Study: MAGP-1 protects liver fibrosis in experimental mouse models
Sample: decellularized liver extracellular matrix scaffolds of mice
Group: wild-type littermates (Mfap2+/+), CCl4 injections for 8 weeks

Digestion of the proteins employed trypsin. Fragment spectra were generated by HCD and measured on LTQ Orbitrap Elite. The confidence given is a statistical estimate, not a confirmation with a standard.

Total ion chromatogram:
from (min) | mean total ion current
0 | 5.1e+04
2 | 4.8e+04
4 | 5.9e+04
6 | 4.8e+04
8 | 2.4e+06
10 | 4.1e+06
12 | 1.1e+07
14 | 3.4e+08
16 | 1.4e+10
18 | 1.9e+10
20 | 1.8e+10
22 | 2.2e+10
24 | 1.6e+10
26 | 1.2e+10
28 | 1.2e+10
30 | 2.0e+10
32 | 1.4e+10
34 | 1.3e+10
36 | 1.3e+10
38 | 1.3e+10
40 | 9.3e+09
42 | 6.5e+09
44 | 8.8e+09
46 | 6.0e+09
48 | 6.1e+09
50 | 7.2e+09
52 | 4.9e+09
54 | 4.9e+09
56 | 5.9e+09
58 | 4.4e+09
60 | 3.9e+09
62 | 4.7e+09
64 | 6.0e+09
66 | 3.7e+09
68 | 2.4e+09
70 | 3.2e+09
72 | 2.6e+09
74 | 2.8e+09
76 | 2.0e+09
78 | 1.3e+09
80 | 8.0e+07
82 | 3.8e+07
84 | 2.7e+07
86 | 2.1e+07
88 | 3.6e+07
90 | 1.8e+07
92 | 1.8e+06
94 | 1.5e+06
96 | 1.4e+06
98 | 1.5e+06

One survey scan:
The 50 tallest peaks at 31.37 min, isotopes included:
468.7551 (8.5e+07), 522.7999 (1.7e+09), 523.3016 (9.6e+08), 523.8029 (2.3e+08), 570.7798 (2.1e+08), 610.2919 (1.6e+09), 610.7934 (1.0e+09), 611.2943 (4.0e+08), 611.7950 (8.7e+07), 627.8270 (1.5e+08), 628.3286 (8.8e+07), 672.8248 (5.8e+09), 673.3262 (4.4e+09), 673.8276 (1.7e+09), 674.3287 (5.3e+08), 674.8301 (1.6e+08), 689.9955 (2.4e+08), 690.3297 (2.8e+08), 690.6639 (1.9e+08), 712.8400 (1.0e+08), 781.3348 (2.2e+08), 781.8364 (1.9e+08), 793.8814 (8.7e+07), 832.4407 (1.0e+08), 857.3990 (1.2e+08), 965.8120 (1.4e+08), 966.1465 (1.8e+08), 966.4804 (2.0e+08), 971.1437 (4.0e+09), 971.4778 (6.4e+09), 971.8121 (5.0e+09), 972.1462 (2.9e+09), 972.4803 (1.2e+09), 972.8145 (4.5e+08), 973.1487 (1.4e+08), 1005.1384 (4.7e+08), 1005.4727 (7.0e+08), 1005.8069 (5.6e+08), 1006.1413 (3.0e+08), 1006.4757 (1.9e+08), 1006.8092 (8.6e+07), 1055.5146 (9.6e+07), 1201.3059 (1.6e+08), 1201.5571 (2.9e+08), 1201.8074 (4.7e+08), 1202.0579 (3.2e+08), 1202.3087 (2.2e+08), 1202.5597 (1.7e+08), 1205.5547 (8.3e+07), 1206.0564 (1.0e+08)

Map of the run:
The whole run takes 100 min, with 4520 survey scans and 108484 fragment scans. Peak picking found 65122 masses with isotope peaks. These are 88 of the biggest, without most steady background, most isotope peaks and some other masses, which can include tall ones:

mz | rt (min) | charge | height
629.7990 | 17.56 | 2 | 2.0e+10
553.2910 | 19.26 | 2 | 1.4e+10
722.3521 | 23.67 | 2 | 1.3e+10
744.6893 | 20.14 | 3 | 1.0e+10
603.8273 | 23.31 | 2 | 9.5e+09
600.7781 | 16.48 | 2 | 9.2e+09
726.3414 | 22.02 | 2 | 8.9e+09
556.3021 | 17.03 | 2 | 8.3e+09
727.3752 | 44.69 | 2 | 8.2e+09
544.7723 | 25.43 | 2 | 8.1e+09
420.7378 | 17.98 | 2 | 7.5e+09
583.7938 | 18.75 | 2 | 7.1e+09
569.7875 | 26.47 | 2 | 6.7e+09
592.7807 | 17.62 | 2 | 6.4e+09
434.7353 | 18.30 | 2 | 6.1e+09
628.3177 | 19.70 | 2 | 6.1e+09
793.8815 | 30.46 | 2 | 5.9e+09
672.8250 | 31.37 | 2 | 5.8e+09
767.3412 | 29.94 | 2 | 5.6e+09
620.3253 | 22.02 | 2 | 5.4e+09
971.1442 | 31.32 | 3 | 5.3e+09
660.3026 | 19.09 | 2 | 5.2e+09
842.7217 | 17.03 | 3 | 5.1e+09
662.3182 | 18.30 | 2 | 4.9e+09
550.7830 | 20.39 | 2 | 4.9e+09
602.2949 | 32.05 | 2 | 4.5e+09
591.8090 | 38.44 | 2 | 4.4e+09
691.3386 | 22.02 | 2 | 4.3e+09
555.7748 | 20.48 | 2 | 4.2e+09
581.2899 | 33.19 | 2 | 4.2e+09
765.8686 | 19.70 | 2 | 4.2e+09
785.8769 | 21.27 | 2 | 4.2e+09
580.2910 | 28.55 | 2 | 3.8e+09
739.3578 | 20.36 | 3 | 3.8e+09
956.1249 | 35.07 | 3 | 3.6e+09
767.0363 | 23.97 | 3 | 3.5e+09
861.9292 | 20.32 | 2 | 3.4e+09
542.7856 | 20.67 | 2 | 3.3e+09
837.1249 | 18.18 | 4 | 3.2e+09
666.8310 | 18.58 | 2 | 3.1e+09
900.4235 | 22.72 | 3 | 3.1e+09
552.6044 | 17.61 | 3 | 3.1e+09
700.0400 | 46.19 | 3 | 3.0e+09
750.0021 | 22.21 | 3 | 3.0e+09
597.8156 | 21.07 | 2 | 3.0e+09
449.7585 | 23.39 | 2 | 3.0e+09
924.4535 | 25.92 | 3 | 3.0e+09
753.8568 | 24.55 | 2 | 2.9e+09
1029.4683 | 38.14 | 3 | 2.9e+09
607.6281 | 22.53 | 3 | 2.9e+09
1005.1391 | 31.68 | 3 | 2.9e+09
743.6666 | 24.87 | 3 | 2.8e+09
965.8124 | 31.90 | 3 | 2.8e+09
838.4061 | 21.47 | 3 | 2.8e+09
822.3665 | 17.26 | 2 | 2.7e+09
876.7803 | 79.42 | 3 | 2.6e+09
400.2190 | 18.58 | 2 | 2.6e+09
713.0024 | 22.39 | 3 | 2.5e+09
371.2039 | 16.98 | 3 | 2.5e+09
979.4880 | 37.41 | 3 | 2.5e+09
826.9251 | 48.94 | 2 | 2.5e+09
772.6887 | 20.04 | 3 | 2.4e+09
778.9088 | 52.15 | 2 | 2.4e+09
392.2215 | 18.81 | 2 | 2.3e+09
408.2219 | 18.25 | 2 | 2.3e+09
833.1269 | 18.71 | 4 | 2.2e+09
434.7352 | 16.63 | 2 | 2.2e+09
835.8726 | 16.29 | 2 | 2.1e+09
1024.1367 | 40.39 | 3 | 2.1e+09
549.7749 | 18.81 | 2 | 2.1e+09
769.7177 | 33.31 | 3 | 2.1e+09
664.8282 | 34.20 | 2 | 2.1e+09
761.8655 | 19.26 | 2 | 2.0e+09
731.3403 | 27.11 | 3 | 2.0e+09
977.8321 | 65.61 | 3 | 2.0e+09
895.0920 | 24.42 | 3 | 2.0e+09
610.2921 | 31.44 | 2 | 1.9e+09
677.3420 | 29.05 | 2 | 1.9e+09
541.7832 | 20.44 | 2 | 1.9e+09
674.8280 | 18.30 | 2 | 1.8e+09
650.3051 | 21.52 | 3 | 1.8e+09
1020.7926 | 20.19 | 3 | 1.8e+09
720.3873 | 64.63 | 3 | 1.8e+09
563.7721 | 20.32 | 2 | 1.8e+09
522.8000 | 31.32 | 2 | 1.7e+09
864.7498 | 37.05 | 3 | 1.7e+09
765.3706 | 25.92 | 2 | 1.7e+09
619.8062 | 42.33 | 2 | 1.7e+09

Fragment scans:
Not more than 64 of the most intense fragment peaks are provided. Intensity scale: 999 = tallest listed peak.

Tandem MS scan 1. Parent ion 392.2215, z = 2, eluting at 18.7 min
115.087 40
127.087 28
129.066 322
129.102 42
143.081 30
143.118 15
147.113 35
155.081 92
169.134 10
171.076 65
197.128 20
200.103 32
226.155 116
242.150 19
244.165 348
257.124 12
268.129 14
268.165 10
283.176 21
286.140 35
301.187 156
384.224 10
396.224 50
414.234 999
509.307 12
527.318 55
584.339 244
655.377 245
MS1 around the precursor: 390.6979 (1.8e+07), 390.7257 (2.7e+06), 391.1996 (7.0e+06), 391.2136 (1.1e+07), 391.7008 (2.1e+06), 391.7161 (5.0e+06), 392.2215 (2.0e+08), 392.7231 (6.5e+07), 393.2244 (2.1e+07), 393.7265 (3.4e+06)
Match: QLSNPPK
Probability correct: 95%
Protein: Pro-epidermal growth factor (Egf, P01132)
Peak identities:
115.087 40 ?
127.087 28 ?
129.066 322 ?
129.102 42 y1-18
143.081 30 ?
143.118 15 ?
147.113 35 y1
155.081 92 ?
169.134 10 ?
171.076 65 ?
197.128 20 ?
200.103 32 ?
226.155 116 y2-18
242.150 19 b2
244.165 348 y2
257.124 12 ?
268.129 14 ?
268.165 10 ?
283.176 21 ?
286.140 35 ?
301.187 156 a3
384.224 10 ?
396.224 50 ?
414.234 999 ?
509.307 12 ?
527.318 55 ?
584.339 244 ?
655.377 245 y6

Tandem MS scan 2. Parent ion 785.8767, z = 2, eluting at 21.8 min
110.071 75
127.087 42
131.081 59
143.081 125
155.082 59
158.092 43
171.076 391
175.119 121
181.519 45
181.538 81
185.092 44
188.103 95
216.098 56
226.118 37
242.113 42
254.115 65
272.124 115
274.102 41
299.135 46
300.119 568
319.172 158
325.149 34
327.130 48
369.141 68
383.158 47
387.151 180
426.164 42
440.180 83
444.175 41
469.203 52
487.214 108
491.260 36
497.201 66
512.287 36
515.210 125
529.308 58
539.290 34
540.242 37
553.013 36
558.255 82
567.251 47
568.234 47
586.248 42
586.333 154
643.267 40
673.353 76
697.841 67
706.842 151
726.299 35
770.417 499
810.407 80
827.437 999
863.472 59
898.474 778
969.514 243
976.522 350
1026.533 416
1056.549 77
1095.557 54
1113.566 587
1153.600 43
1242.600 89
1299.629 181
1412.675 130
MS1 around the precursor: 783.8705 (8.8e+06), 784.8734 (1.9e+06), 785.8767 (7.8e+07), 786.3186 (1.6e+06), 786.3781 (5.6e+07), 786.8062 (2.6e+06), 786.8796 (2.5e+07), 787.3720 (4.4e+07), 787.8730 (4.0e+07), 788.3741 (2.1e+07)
Match: GTP[Oxidation]GESGAAGPSGPIGSR
Probability correct: 90%
Protein: Collagen alpha-2(I) chain (Col1a2, Q01149)
Peak identities:
110.071 75 ?
127.087 42 int. GP-28
131.081 59 a2
143.081 125 int. AA
155.082 59 int. GP
158.092 43 y1-17
171.076 391 int. P[Oxidation]G
175.119 121 y1
181.519 45 ?
181.538 81 ?
185.092 44 int. PS
188.103 95 ?
216.098 56 int. SGA
226.118 37 int. AGP
242.113 42 int. GPS
254.115 65 b3-18
272.124 115 b3
274.102 41 int. GES
299.135 46 int. GPSG
300.119 568 int. P[Oxidation]GE
319.172 158 y3
325.149 34 ?
327.130 48 ?
369.141 68 ?
383.158 47 ?
387.151 180 int. P[Oxidation]GES
426.164 42 ?
440.180 83 b5-18
444.175 41 int. P[Oxidation]GESG
469.203 52 ?
487.214 108 ?
491.260 36 ?
497.201 66 ?
512.287 36 y5-17
515.210 125 int. P[Oxidation]GESGA
529.308 58 y5
539.290 34 ?
540.242 37 ?
553.013 36 ?
558.255 82 ?
567.251 47 ?
568.234 47 ?
586.248 42 ?
586.333 154 y6
643.267 40 ?
673.353 76 ?
697.841 67 y16-18^2+
706.842 151 y16^2+
726.299 35 b9-18
770.417 499 y8
810.407 80 y9-17
827.437 999 y9
863.472 59 ?
898.474 778 y10
969.514 243 y11
976.522 350 ?
1026.533 416 y12
1056.549 77 ?
1095.557 54 y13-18
1113.566 587 y13
1153.600 43 ?
1242.600 89 y14
1299.629 181 y15
1412.675 130 y16

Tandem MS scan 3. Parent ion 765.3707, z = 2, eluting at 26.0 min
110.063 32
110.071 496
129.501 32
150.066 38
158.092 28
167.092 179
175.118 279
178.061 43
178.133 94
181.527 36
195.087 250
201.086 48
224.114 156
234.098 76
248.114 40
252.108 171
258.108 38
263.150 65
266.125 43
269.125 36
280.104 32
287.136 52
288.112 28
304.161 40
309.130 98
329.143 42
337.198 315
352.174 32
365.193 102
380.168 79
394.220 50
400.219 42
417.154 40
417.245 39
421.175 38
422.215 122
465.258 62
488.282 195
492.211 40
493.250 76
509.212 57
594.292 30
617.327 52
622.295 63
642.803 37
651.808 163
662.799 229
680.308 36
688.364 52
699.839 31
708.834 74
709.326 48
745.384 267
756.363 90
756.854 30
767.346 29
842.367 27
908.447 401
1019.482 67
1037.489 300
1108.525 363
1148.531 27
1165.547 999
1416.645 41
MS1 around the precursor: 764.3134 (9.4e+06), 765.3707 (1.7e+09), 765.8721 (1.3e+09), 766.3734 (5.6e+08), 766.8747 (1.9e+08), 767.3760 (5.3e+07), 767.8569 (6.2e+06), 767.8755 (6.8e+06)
Match: IGGHGAEYGAEALER
Probability correct: 99%
Protein: Alpha globin 1 (Hba-a1, Q91VB8)
Peak identities:
110.063 32 ?
110.071 496 imm. H
129.501 32 ?
150.066 38 ?
158.092 28 y1-17
167.092 179 int. GH-28
175.118 279 y1
178.061 43 ?
178.133 94 ?
181.527 36 ?
195.087 250 int. GH
201.086 48 int. AE
224.114 156 ?
234.098 76 ?
248.114 40 ?
252.108 171 int. GGH
258.108 38 int. GAE
263.150 65 ?
266.125 43 int. HGA
269.125 36 ?
280.104 32 ?
287.136 52 y2-17
288.112 28 ?
304.161 40 y2
309.130 98 int. GGHG
329.143 42 int. GAEA
337.198 315 a4
352.174 32 ?
365.193 102 b4
380.168 79 ?
394.220 50 a5
400.219 42 y3-17
417.154 40 ?
417.245 39 y3
421.175 38 int. GAEY
422.215 122 b5
465.258 62 a6
488.282 195 y4
492.211 40 ?
493.250 76 b6
509.212 57 ?
594.292 30 ?
617.327 52 y5
622.295 63 b7
642.803 37 y12-18^2+
651.808 163 y12^2+
662.799 229 ?
680.308 36 ?
688.364 52 y6
699.839 31 ?
708.834 74 y14^2+
709.326 48 ?
745.384 267 y7
756.363 90 precursor-18^2+
756.854 30 precursor-17^2+
767.346 29 b8-18
842.367 27 ?
908.447 401 y8
1019.482 67 y9-18
1037.489 300 y9
1108.525 363 y10
1148.531 27 y11-17
1165.547 999 y11
1416.645 41 y14

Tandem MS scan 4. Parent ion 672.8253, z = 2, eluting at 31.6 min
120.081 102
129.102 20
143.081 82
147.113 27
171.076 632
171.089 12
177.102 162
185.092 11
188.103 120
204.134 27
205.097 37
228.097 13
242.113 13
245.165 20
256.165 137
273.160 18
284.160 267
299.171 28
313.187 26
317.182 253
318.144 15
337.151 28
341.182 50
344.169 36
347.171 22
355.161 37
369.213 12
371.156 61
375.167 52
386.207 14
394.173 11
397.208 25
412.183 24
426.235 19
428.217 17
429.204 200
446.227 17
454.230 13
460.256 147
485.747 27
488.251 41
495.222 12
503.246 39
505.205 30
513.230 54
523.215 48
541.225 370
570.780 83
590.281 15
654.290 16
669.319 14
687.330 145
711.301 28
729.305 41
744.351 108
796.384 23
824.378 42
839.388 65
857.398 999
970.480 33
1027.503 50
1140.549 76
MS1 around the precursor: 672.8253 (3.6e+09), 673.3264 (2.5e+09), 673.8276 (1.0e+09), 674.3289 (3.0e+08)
Match: GFP[Oxidation]GLP[Oxidation]GPSGEP[Oxidation]GK
Probability correct: 90%
Protein: Collagen alpha-1(I) chain (Col1a1, P11087) (or a close relative)
Peak identities:
120.081 102 imm. F
129.102 20 y1-18
143.081 82 int. P[Oxidation]G-28
147.113 27 y1
171.076 632 int. P[Oxidation]G
171.089 12 ?
177.102 162 a2
185.092 11 int. PS
188.103 120 ?
204.134 27 y2
205.097 37 b2
228.097 13 ?
242.113 13 int. GPS
245.165 20 ?
256.165 137 ?
273.160 18 ?
284.160 267 int. P[Oxidation]GL
299.171 28 y3-18
313.187 26 ?
317.182 253 y3
318.144 15 b3
337.151 28 ?
341.182 50 int. GLP[Oxidation]G
344.169 36 y7^2+
347.171 22 a4
355.161 37 int. P[Oxidation]GPS
369.213 12 ?
371.156 61 int. PSGE
375.167 52 b4
386.207 14 ?
394.173 11 ?
397.208 25 int. P[Oxidation]GLP[Oxidation]
412.183 24 int. P[Oxidation]GPSG
426.235 19 ?
428.217 17 y4-18
429.204 200 y9^2+
446.227 17 y4
454.230 13 int. P[Oxidation]GLP[Oxidation]G
460.256 147 a5
485.747 27 y10^2+
488.251 41 b5
495.222 12 ?
503.246 39 y5
505.205 30 ?
513.230 54 ?
523.215 48 ?
541.225 370 int. P[Oxidation]GPSGE
570.780 83 y12^2+
590.281 15 y6
654.290 16 ?
669.319 14 y7-18
687.330 145 y7
711.301 28 ?
729.305 41 ?
744.351 108 y8
796.384 23 ?
824.378 42 ?
839.388 65 y9-18
857.398 999 y9
970.480 33 y10
1027.503 50 y11
1140.549 76 y12

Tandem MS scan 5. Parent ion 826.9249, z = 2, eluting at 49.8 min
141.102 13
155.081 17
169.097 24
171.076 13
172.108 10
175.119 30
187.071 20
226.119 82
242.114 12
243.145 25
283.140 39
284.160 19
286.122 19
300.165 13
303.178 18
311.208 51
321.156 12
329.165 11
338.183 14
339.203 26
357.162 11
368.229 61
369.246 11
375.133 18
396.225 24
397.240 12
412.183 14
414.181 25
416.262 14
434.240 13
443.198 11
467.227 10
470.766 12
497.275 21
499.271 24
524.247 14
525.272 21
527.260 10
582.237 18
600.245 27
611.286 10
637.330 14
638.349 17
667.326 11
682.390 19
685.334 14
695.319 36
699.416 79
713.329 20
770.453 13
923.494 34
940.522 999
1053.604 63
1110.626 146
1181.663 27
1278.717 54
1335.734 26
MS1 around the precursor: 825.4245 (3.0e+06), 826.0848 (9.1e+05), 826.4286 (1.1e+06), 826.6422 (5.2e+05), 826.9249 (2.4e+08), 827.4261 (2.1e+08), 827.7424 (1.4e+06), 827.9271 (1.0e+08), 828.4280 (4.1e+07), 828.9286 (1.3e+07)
Match: GEMGPAGIP[Oxidation]GAP[Oxidation]GLIGAR
Probability correct: 75%
Protein: Collagen alpha-1(III) chain (Col3a1, P08121), if the peptide is right
Peak identities:
141.102 13 int. PA-28
155.081 17 int. GP
169.097 24 int. PA
171.076 13 int. P[Oxidation]G
172.108 10 ?
175.119 30 y1
187.071 20 b2
226.119 82 int. GPA
242.114 12 int. P[Oxidation]GA
243.145 25 ?
283.140 39 int. GPAG
284.160 19 int. GIP[Oxidation]
286.122 19 int. MGP
300.165 13 ?
303.178 18 y3
311.208 51 ?
321.156 12 ?
329.165 11 ?
338.183 14 ?
339.203 26 int. PAGI
357.162 11 int. MGPA
368.229 61 ?
369.246 11 ?
375.133 18 b4
396.225 24 ?
397.240 12 ?
412.183 14 int. P[Oxidation]GAP[Oxidation]G
414.181 25 ?
416.262 14 y4
434.240 13 ?
443.198 11 ?
467.227 10 ?
470.766 12 y10^2+
497.275 21 ?
499.271 24 ?
524.247 14 ?
525.272 21 ?
527.260 10 ?
582.237 18 b7-18
600.245 27 b7
611.286 10 ?
637.330 14 ?
638.349 17 ?
667.326 11 ?
682.390 19 y7-17
685.334 14 a8
695.319 36 b8-18
699.416 79 y7
713.329 20 b8
770.453 13 y8
923.494 34 y10-17
940.522 999 y10
1053.604 63 y11
1110.626 146 y12
1181.663 27 y13
1278.717 54 y14
1335.734 26 y15

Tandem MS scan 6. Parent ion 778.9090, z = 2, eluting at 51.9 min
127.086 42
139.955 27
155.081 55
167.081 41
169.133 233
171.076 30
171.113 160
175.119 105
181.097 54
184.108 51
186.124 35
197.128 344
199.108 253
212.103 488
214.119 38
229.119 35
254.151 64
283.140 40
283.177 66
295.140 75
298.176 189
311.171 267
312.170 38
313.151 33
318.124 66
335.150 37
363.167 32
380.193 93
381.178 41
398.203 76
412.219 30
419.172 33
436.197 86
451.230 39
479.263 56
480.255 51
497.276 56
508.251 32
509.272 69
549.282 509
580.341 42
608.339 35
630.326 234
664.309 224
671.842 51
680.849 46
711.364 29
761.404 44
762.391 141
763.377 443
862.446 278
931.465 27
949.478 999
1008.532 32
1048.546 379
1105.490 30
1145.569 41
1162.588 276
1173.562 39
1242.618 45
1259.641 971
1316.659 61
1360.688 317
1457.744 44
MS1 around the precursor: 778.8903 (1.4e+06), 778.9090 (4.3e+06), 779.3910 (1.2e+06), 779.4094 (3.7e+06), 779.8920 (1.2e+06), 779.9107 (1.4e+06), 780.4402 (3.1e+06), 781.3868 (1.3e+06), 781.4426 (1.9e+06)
Match: VPTPNVSVVDLTC[Carbamidomethyl]R
Probability correct: 99%
Protein: Glyceraldehyde-3-phosphate dehydrogenase (Gapdh, P16858) (or a close relative)
Peak identities:
127.086 42 ?
139.955 27 ?
155.081 55 ?
167.081 41 ?
169.133 233 a2
171.076 30 ?
171.113 160 int. PT-28
175.119 105 y1
181.097 54 int. PT-18
184.108 51 int. PN-28
186.124 35 int. NV-28
197.128 344 b2
199.108 253 int. PT
212.103 488 int. PN
214.119 38 int. NV
229.119 35 int. DL
254.151 64 ?
283.140 40 ?
283.177 66 ?
295.140 75 int. TPN-18
298.176 189 b3
311.171 267 int. PNV
312.170 38 ?
313.151 33 int. TPN
318.124 66 y2-17
335.150 37 y2
363.167 32 ?
380.193 93 ?
381.178 41 ?
398.203 76 int. PNVS
412.219 30 int. TPNV
419.172 33 y3-17
436.197 86 y3
451.230 39 ?
479.263 56 ?
480.255 51 ?
497.276 56 int. PNVSV
508.251 32 ?
509.272 69 b5
549.282 509 y4
580.341 42 ?
608.339 35 b6
630.326 234 y11^2+
664.309 224 y5
671.842 51 y12-18^2+
680.849 46 y12^2+
711.364 29 ?
761.404 44 ?
762.391 141 ?
763.377 443 y6
862.446 278 y7
931.465 27 y8-18
949.478 999 y8
1008.532 32 b10
1048.546 379 y9
1105.490 30 ?
1145.569 41 y10-17
1162.588 276 y10
1173.562 39 ?
1242.618 45 y11-17
1259.641 971 y11
1316.659 61 ?
1360.688 317 y12
1457.744 44 y13

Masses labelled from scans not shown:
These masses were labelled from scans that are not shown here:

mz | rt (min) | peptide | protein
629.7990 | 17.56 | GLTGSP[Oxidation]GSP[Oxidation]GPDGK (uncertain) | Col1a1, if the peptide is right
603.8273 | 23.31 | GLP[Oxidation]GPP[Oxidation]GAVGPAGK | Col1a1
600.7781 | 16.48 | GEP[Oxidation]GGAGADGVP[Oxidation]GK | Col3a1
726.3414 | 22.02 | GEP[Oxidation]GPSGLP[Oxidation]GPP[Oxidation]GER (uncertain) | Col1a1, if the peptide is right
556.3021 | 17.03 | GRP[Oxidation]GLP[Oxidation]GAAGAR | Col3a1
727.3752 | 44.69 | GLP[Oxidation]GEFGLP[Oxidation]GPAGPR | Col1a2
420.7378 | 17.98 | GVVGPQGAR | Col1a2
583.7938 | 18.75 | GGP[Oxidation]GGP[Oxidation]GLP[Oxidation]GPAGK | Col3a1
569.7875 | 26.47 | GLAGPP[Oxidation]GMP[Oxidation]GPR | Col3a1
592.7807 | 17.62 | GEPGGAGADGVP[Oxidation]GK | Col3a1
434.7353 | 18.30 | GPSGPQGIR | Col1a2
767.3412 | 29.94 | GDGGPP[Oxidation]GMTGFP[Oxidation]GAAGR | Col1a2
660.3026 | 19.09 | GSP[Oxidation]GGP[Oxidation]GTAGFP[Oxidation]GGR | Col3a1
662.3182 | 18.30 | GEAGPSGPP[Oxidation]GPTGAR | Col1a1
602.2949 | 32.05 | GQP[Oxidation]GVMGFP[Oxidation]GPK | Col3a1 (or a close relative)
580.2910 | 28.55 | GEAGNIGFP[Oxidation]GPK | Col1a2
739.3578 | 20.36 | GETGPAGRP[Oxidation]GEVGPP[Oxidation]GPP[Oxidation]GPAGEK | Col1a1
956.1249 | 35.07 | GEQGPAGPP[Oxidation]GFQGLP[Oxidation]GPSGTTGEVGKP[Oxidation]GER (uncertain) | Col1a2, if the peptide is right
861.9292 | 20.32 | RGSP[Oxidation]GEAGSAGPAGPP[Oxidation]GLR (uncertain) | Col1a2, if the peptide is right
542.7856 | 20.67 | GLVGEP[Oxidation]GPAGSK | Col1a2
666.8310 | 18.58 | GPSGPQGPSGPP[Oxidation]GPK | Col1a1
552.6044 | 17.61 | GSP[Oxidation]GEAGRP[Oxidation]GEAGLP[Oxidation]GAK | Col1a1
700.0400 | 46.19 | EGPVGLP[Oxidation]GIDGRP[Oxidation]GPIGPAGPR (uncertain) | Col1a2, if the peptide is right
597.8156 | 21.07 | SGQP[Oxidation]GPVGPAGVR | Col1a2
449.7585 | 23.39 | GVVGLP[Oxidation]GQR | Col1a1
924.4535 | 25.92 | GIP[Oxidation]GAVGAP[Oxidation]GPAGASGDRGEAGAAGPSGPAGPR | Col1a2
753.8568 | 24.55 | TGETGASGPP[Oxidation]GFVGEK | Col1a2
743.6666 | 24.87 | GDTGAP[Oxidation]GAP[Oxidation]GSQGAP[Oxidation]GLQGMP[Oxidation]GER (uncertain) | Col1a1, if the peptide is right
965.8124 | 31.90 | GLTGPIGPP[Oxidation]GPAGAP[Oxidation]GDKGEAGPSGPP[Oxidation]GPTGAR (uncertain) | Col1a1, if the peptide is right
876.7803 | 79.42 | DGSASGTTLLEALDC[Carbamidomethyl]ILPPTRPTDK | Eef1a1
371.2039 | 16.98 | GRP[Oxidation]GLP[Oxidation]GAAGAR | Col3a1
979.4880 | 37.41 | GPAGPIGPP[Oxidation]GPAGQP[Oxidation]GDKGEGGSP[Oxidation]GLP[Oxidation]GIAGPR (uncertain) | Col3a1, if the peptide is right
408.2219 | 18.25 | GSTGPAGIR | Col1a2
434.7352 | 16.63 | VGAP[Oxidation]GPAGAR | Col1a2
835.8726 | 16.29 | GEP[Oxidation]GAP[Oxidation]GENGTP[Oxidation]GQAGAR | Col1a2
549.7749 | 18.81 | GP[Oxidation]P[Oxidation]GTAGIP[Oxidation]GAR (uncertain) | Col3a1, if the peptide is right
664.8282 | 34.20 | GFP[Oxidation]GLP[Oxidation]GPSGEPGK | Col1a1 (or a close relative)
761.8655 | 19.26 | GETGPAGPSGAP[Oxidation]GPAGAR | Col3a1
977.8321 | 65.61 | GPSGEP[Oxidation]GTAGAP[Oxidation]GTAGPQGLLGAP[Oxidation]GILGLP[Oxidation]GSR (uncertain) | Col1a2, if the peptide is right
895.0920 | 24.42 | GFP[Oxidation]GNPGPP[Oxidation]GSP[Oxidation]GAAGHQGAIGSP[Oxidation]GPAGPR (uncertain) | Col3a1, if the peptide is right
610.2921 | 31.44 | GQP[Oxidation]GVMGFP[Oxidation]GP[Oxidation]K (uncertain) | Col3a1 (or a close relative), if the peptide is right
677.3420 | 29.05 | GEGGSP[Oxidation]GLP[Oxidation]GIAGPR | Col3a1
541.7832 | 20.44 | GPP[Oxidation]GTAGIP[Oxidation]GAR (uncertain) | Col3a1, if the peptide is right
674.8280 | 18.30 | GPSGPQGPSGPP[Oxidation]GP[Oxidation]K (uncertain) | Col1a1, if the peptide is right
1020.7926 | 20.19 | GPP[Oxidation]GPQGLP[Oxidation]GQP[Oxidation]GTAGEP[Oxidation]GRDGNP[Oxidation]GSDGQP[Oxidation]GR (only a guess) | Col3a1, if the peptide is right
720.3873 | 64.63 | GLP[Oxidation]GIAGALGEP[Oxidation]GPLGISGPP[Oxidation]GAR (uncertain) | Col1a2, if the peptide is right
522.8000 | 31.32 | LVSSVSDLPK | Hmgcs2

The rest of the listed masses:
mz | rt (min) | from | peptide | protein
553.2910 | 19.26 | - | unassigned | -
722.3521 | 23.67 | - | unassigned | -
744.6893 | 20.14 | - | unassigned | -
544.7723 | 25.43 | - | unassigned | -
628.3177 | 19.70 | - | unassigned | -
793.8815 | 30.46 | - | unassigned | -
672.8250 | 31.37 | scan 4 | GFP[Oxidation]GLP[Oxidation]GPSGEP[Oxidation]GK | Col1a1 (or a close relative)
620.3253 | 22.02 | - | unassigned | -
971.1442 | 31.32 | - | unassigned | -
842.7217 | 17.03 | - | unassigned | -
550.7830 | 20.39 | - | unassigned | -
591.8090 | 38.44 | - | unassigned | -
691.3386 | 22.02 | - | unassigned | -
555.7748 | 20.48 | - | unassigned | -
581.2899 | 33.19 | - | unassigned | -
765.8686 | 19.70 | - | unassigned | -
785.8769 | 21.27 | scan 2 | GTP[Oxidation]GESGAAGPSGPIGSR | Col1a2
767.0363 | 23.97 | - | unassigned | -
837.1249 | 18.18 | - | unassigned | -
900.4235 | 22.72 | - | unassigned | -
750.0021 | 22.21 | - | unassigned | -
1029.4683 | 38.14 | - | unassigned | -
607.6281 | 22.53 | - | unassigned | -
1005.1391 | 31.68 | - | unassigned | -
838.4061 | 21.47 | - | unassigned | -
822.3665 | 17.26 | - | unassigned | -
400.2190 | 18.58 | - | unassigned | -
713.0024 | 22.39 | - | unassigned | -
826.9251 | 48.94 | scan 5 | GEMGPAGIP[Oxidation]GAP[Oxidation]GLIGAR (uncertain) | Col3a1, if the peptide is right
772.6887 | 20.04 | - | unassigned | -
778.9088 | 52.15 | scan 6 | VPTPNVSVVDLTC[Carbamidomethyl]R | Gapdh (or a close relative)
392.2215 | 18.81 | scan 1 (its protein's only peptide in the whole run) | QLSNPPK | Egf (rests on one peptide)
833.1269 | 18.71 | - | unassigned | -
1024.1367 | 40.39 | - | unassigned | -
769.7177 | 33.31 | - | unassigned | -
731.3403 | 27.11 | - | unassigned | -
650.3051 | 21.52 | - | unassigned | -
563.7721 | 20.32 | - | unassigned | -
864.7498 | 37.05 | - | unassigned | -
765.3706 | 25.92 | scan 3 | IGGHGAEYGAEALER | Hba-a1
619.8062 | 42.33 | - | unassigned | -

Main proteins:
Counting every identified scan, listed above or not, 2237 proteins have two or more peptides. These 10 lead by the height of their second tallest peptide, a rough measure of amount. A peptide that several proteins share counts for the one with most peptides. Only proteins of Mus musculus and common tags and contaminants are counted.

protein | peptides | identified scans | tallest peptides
Collagen alpha-1(I) chain (Col1a1, P11087) | 76 | 363 | 2.0e+10 1.0e+10 9.5e+09
Collagen alpha-1(III) chain (Col3a1, P08121) | 61 | 205 | 9.2e+09 8.3e+09 7.1e+09
Collagen alpha-2(I) chain (Col1a2, Q01149) | 71 | 361 | 8.2e+09 7.5e+09 6.1e+09
Fibronectin (Fn1, P11276) | 212 | 640 | 1.6e+09 1.4e+09 1.4e+09
Protein-glutamine gamma-glutamyltransferase 2 (Tgm2, P21981) | 74 | 206 | 1.6e+09 1.1e+09 8.7e+08
Collagen alpha-2(IV) chain (Col4a2, P08122) | 35 | 127 | 1.5e+09 1.1e+09 1.1e+09
Peroxiredoxin-1 (Prdx1, P35700) | 19 | 88 | 1.1e+09 1.1e+09 6.2e+08
Hydroxymethylglutaryl-CoA synthase, mitochondrial (Hmgcs2, P54869) | 38 | 129 | 1.7e+09 1.0e+09 9.2e+08
Glyceraldehyde-3-phosphate dehydrogenase (Gapdh, P16858) | 40 | 159 | 2.4e+09 9.9e+08 8.6e+08
Fibrinogen beta chain (Fgb, Q8K0E8) | 45 | 172 | 1.1e+09 9.7e+08 7.0e+08

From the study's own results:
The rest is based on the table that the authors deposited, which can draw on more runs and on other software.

## Decellularized liver extracellular matrix scaffolds from wild-type mice after 8 weeks of carbon tetrachloride (rows 1–403 of 2825)

Mice were given carbon tetrachloride (CCl4) injections twice weekly for eight weeks. CCl4 is a liver toxin whose repeated injury drives scarring (fibrosis) through matrix-producing hepatic stellate cells. Liver pieces were then decellularized, a process that strips away cells and leaves the insoluble extracellular matrix scaffold, which was digested and analysed by label-free proteomics. These wild-type animals were the littermate controls in a study of mice lacking Mfap2, a gene encoding a component of elastic microfibrils.

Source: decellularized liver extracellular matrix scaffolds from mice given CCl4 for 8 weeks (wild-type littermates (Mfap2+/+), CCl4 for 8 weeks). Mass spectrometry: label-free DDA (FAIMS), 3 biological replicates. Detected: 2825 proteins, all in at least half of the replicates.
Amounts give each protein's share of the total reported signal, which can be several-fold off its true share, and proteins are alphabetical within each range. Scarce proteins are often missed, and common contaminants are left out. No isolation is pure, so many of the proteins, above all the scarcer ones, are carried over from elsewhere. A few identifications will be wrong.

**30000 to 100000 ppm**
  Col1a1 [P11087]
  Col1a2 [Q01149]
  Fn1 [Q3UHL6]

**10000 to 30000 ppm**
  Alb [P07724]
  Aldh2 [P47738]
  Ass1 [P16460]
  Bhmt [O35490]
  Col4a2 [P08122]
  Eef1a1 [P10126]
  Fbn1 [Q61554]
  Fga [E9PV24]
  Fgb [Q8K0E8]
  Fgg [Q8VCM7]
  Gapdh [A0A0A0MQF6]
  Hmgcs2 [P54869]
  Hspg2 [E9PZ16]
  Lama2 [Q60675]
  Prdx1 [P35700]
  Tgm2 [P21981]

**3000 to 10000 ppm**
  Acaa1b [Q8VCH0]
  Actb [P60710]
  Akr1c6 [P70694]
  Aldh6a1 [Q9EQ20]
  Arg1 [Q61176]
  C3 [P01027]
  Cat [P24270]
  Col6a3 [E9PWQ3]
  Cps1 [Q8C196]
  Ddx3x [Q62167]
  Ecm1 [F8WI14]
  Eln [P54320]
  Emilin1 [Q99K41]
  H2bc3 [Q64475]
  Hnrnpa2b1 [O88569]
  Krt8 [P11679]
  Mat1a [Q91X83]
  Nid1 [P10493]
  Pcbp1 [P60335]
  Plg [P20918]
  Scp2 [P32020]
  Strap [Q9Z1Z2]
  Tuba4a [A0A0A0MQA5]
  Tubb4b [P68372]

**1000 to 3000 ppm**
  Abat [P61922]
  Acaa2 [Q8BWT1]
  Acox1 [Q9R0H0]
  Acsf2 [Q8VCW8]
  Adh1 [P00329]
  Akr1c14 [Q91WT7]
  Aldh1a1 [P24549]
  Aldh4a1 [Q8CHT0]
  Aldob [Q91Y97]
  Apoa4 [P06728]
  Arl8b [Q9CQW2]
  Atp5f1a [Q03265]
  Bola1 [Q9D8S9]
  Cct3 [P80318]
  Cfh [P06909]
  Clu [Q06890]
  Col14a1 [B7ZNH7]
  Col3a1 [P08121]
  Col4a1 [P02463]
  Col5a2 [Q3U962]
  Col6a2 [Q02788]
  Cyp2c29 [Q64458]
  Ddx5 [Q61656]
  Dnmt3a [O88508]
  Eef2 [P58252]
  Efhd2 [Q8C845]
  Ehhadh [Q9DBM2]
  Eif4a1 [P60843]
  Etfb [Q9DCW4]
  Fbn2 [Q61555]
  Fmo5 [P97872]
  Gc [P21614]
  Gpd1 [E0CXN5]
  H2ac20 [Q64523]
  Hadha [Q8BMS1]
  Hdlbp [Q8VDJ3]
  Hnrnpa3 [Q8BG05]
  Hnrnph1 [Q8C2Q7]
  Hnrnpk [P61979]
  Hnrnpm [Q9D0E1]
  Hnrnpu [Q8VEK3]
  Hpx [Q91X72]
  Hsd17b4 [P51660]
  Hsp90b1 [P08113]
  Hspa8 [P63017]
  Hspb1 [P14602]
  Hspd1 [P63038]
  Iqgap2 [Q3UQ44]
  Khsrp [Q3U0V1]
  Kif2a [P28740]
  Krt18 [P05784]
  Lama5 [Q61001]
  Lasp1 [Q61792]
  Lgals9 [G3X9T7]
  Lyn [P25911]
  Mri1 [Q9CQT1]
  Mthfd1 [Q922D8]
  Ndrg2 [Q9QYG0]
  Nfxl1 [E9Q8I7]
  Nid2 [O88322]
  Pabpc1 [P29341]
  Pah [P16331]
  Pcx [G5E8R3]
  Pdia3 [P27773]
  Plec [Q9QXS1]
  Prg2 [Q61878]
  Ptbp1 [P17225]
  Rbm14 [Q8C2Q3]
  Rps27a [P62983]
  Rps3 [P62908]
  Rrbp1 [A2AVJ7]
  Sardh [Q99LB7]
  Sec31a [Q3UPL0]
  Septin11 [Q8C1B7]
  Sfpq [Q8VIJ6]
  Slc3a2 [P10852]
  Snd1 [Q78PY7]
  Stk38l [Q7TSE6]
  Tcp1 [P11983]
  Tf [Q921I1]
  Tjp3 [Q921G9]
  Tln1 [P26039]
  Tuba1c [P68373]
  Tufm [Q8BFR5]
  Vim [P20152]
  Vwa8 [Q8CC88]

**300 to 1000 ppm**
  A1cf [Q5YD48]
  Abcb4 [P21440]
  Abcf1 [Q6P542]
  Acaa1a [Q921H8]
  Acaca [Q5SWU9]
  Acad11 [A0A0R4J0I6]
  Acadm [P45952]
  Acads [Q07417]
  Acat1 [Q8QZT1]
  Acox2 [Q9QXD1]
  Acsl1 [D3Z041]
  Acsl4 [Q9QUJ7]
  Actg2 [P63268]
  Actn1 [A1BN54]
  Adh5 [P28474]
  Adk [P55264]
  Afdn [Q9QZQ1]
  Agfg2 [Q3TBU7]
  Ahcy [P50247]
  Ahnak [E9Q616]
  Ak3 [Q9WTP7]
  Aldh1b1 [Q9CZS1]
  Aldh8a1 [Q8BH00]
  Aldh9a1 [Q9JLJ2]
  Ambp [Q07456]
  Ap2b1 [Q9DBG3]
  Ap2m1 [P84091]
  Apoa1 [Q00623]
  Apob [E9Q414]
  Apoe [P08226]
  Apoh [Q01339]
  Arhgdia [Q99PT1]
  Asgr1 [P34927]
  Asl [Q91YI0]
  Atp1a1 [Q8VDN2]
  Atp5f1b [P56480]
  Atp5f1d [Q9D3D9]
  Baiap2l1 [Q9DBJ3]
  Bckdha [Q3U3J1]
  Bdh1 [Q80XN0]
  Bzw1 [A0A087WQS2]
  C2cd2 [E9Q3C1]
  Cald1 [Q8VCQ8]
  Calr [P14211]
  Capzb [A2AMW0]
  Cbr1 [P48758]
  Ccdc6 [D3YZP9]
  Cct2 [P80314]
  Cct4 [P80315]
  Cct6a [Q52KG9]
  Cct7 [A0A0N4SV00]
  Cct8 [P42932]
  Cdc42bpb [Q7TT50]
  Celf1 [P28659]
  Ces3a [Q63880]
  Cfl1 [P18760]
  Cgn [E9QMC1]
  Cltb [Q6IRU5]
  Cltc [Q68FD5]
  Cnn3 [Q9DAW9]
  Cnpy4 [D3Z0T5]
  Coasy [Q9DBL7]
  Col6a1 [Q04857]
  Copa [Q8CIE6]
  Cox6b1 [P56391]
  Cp [G3X8Q5]
  Ctnna1 [P26231]
  Ctnnb1 [Q02248]
  Ctnnd1 [D3Z2H2]
  Ctsb [P10605]
  Ctsd [P18242]
  Cyb5r3 [Q9DCN2]
  Cyp2a12 [P56593]
  Cyp2c50 [Q91X77]
  Cyp2e1 [Q05421]
  Cyp3a11 [Q64459]
  Dars1 [Q922B2]
  Ddi2 [A2ADY9]
  Ddx17 [Q501J6]
  Ddx21 [Q9JIK5]
  Ddx39b [Q9Z1N5]
  Ddx6 [P54823]
  Decr1 [Q9CQ62]
  Dhx15 [O35286]
  Dnajb11 [Q99KV1]
  Dnm2 [Q3TCR7]
  Dpysl2 [O08553]
  Dsp [E9Q557]
  Dstn [Q9R0P5]
  Eci2 [Q9WUR2]
  Efemp1 [Q8BPB5]
  Egfr [Q01279]
  Ehd3 [Q9QXY6]
  Eif2s2 [Q99L45]
  Eif3f [Q9DCH4]
  Eif4g1 [E9Q9E1]
  Eif4g2 [F7CBP1]
  Eif4h [Q9WUK2]
  Elavl1 [P70372]
  Elp2 [Q91WG4]
  Eno1 [P17182]
  Eps8 [Q08509]
  Eps8l2 [Q99K30]
  Epx [P49290]
  Esd [Q9R0P3]
  Etfa [Q99LC5]
  F13b [Q07968]
  F2 [H7BX99]
  FAM120A [Q6A0A9]
  Fasn [P19096]
  Fbln5 [A0A1Y7VJW9]
  Fkbp2 [P45878]
  Flna [B7FAV1]
  Fubp1 [A0A0G2JFY5]
  Fus [P56959]
  G3bp1 [P97855]
  Galk1 [Q9R0N0]
  Gcdh [A0A0A0MQ68]
  Glud1 [P26443]
  Gm38431 [A0A1L1SRY4]
  Gm7324 [A0A2I3BRL8]
  Gmfg [Q9ERL7]
  Golga2 [A0A6I8MX07]
  Gpt2 [Q8BGT5]
  Gpx1 [P11352]
  Gpx3 [P46412]
  Gspt1 [Q8R050]
  Gsta1 [P13745]
  Gsta3 [P30115]
  Gstm1 [P10649]
  Gstm3 [P19639]
  Gstp1 [P19157]
  Gstz1 [Q9WVL0]
  H1-2 [P15864]
  H3-3a [P84244]
  H4c1 [P62806]
  Hadhb [Q99JY0]
  Hint2 [Q9D0S9]
  Hmgcl [P38060]
  Hnrnpc [Q9Z204]
  Hnrnpd [Q60668]
  Hnrnpdl [F6VQH5]
  Hnrnpf [Q9Z2X1]
  Hnrnph2 [P70333]
  Hnrnpl [G5E924]
  Hp [Q61646]
  Hsdl2 [Q2TPA8]
  Hsp90ab1 [P11499]
  Hspa1a [Q61696]
  Hspa5 [P20029]
  Hspa9 [P38647]
  Hspe1 [Q64433]
  Hsph1 [Q61699]
  Hyou1 [Q9JKR6]
  Idh2 [P54071]
  Ifit1 [Q64282]
  Igf2bp2 [Q5SF07]
  Iqgap1 [Q9JKF1]
  Itih4 [E9Q5L2]
  Kng1 [O08677]
  Lamb2 [Q61292]
  Lamc1 [F8VQJ3]
  Lcp1 [Q61233]
  Lgals3 [P16110]
  Lmna [P48678]
  Lonp1 [Q8CGK3]
  Lpp [Q8BFW7]
  Lrrc59 [Q922Q8]
  Lum [P51885]
  Mapre1 [Q61166]
  Matr3 [Q8K310]
  Mfap2 [Q99PM0]
  Mgst1 [Q91VS7]
  Msn [P26041]
  Mttp [O08601]
  Myh9 [Q8VDD5]
  Naip2 [Q9QUK4]
  Nars [A0A498WGK2]
  Ncl [P09405]
  Nectin2 [P32507]
  Nedd4 [P46935]
  Nono [Q99K48]
  Nudcd2 [Q9CQ48]
  P4hb [P09103]
  Palld [Q9ET54]
  Pals2 [Q9JLB0]
  Papola [Q61183]
  Papss2 [O88428]
  Parp9 [Q8CAS9]
  Pcbp2 [Q61990]
  Pcyt2 [Q922E4]
  Pdcd6ip [Q9WU78]
  Pdlim1 [O70400]
  Pdlim5 [D9J301]
  Pecr [Q99MZ7]
  Phyh [O35386]
  Picalm [Q7M6Y3]
  Pklr [E9Q509]
  Ppia [P17742]
  Prelp [Q9JK53]
  Prodh2 [Q8VCZ9]
  Ptk2 [P34152]
  Pygl [Q9ET01]
  Pzp [Q61838]
  Qars [D3Z158]
  Rab1a [Q5SW88]
  Rabep1 [O35551]
  Rack1 [P68040]
  Rad23b [P54728]
  Raly [Q64012]
  Rdh7 [O88451]
  Rida [P52760]
  Rnh1 [A0A1B0GSG5]
  Rpl23 [P62830]
  Rpl34 [Q9D1R9]
  Rps11 [P62281]
  Rps15a [F8WJ41]
  Rps16 [P14131]
  Rps18 [S4R1N6]
  Rps2 [P25444]
  Rps3a [P97351]
  Rps4x [P62702]
  Rps9 [Q6ZWN5]
  Rpsa [P14206]
  S100a11 [P50543]
  Sae1 [Q9R1T2]
  Sdha [Q8K2B3]
  Sds [Q8VBT2]
  Sec23a [E9Q1S3]
  Sec24a [Q3U2P1]
  Sec24d [Q6NXL1]
  Selenbp1 [P17563]
  Serpinf2 [Q61247]
  Shmt2 [Q9CZN7]
  Slco1b2 [Q9JJL3]
  Snx1 [Q6NZD2]
  Snx12 [Q3TGS7]
  Snx5 [Q9D8U8]
  Snx6 [Q6P8X1]
  Sorbs2 [Q3UTJ2]
  Sptan1 [A3KGU9]
  Sri [Q6P069]
  Stat1 [Q8C3V4]
  Stat3 [P42227]
  Steap4 [Q923B6]
  Sucla2 [Q9Z2I9]
  Suclg1 [Q9WUM5]
  Suclg2 [Q9Z2I8]
  Sult1a1 [E9QNL5]
  Supt5h [O55201]
  Syncrip [Q7TMK9]
  Tagln2 [Q9WVA4]
  Tfg [Q9Z1A1]
  Tgfbi [P82198]
  Tkfc [Q8VC30]
  Tmt1b [Q9DD20]
  Tns1 [A0A087WQ94]
  Tpm3 [E9Q5J9]
  Trip11 [E9Q512]
  Tst [P52196]
  Ttc36 [Q8VBW8]
  Ttpa [A2AIT6]
  Tubb2a [Q7TMM9]
  Tubb5 [P99024]
  Ubqln1 [Q8R317]
  Ugdh [O70475]
  Ugt1a1 [Q63886]
  Uox [P25688]
  Upf1 [Q9EPU0]
  Usp14 [E9PYI8]
  Utrn [E9Q6R7]
  Vtn [P29788]
  Xylb [Q3TNA1]
  Znfx1 [Q8R151]

Fibrillar collagen I chains and fibronectin lead the list; other prominent matrix proteins include fibrillin-1, transglutaminase 2, type VI collagen, EMILIN-1 and elastin, along with basement-membrane components such as laminin alpha-2, perlecan, type IV collagen and nidogen-1. Fibrinogen, plasminogen and complement C3 show that blood-derived proteins remain trapped in the scaffold. Hepatocyte enzymes such as Cps1, Ass1, Arg1, Bhmt and Hmgcs2 also appear, which shows that decellularization left some cellular material behind. Values are each protein's share of the total signal, not absolute amounts.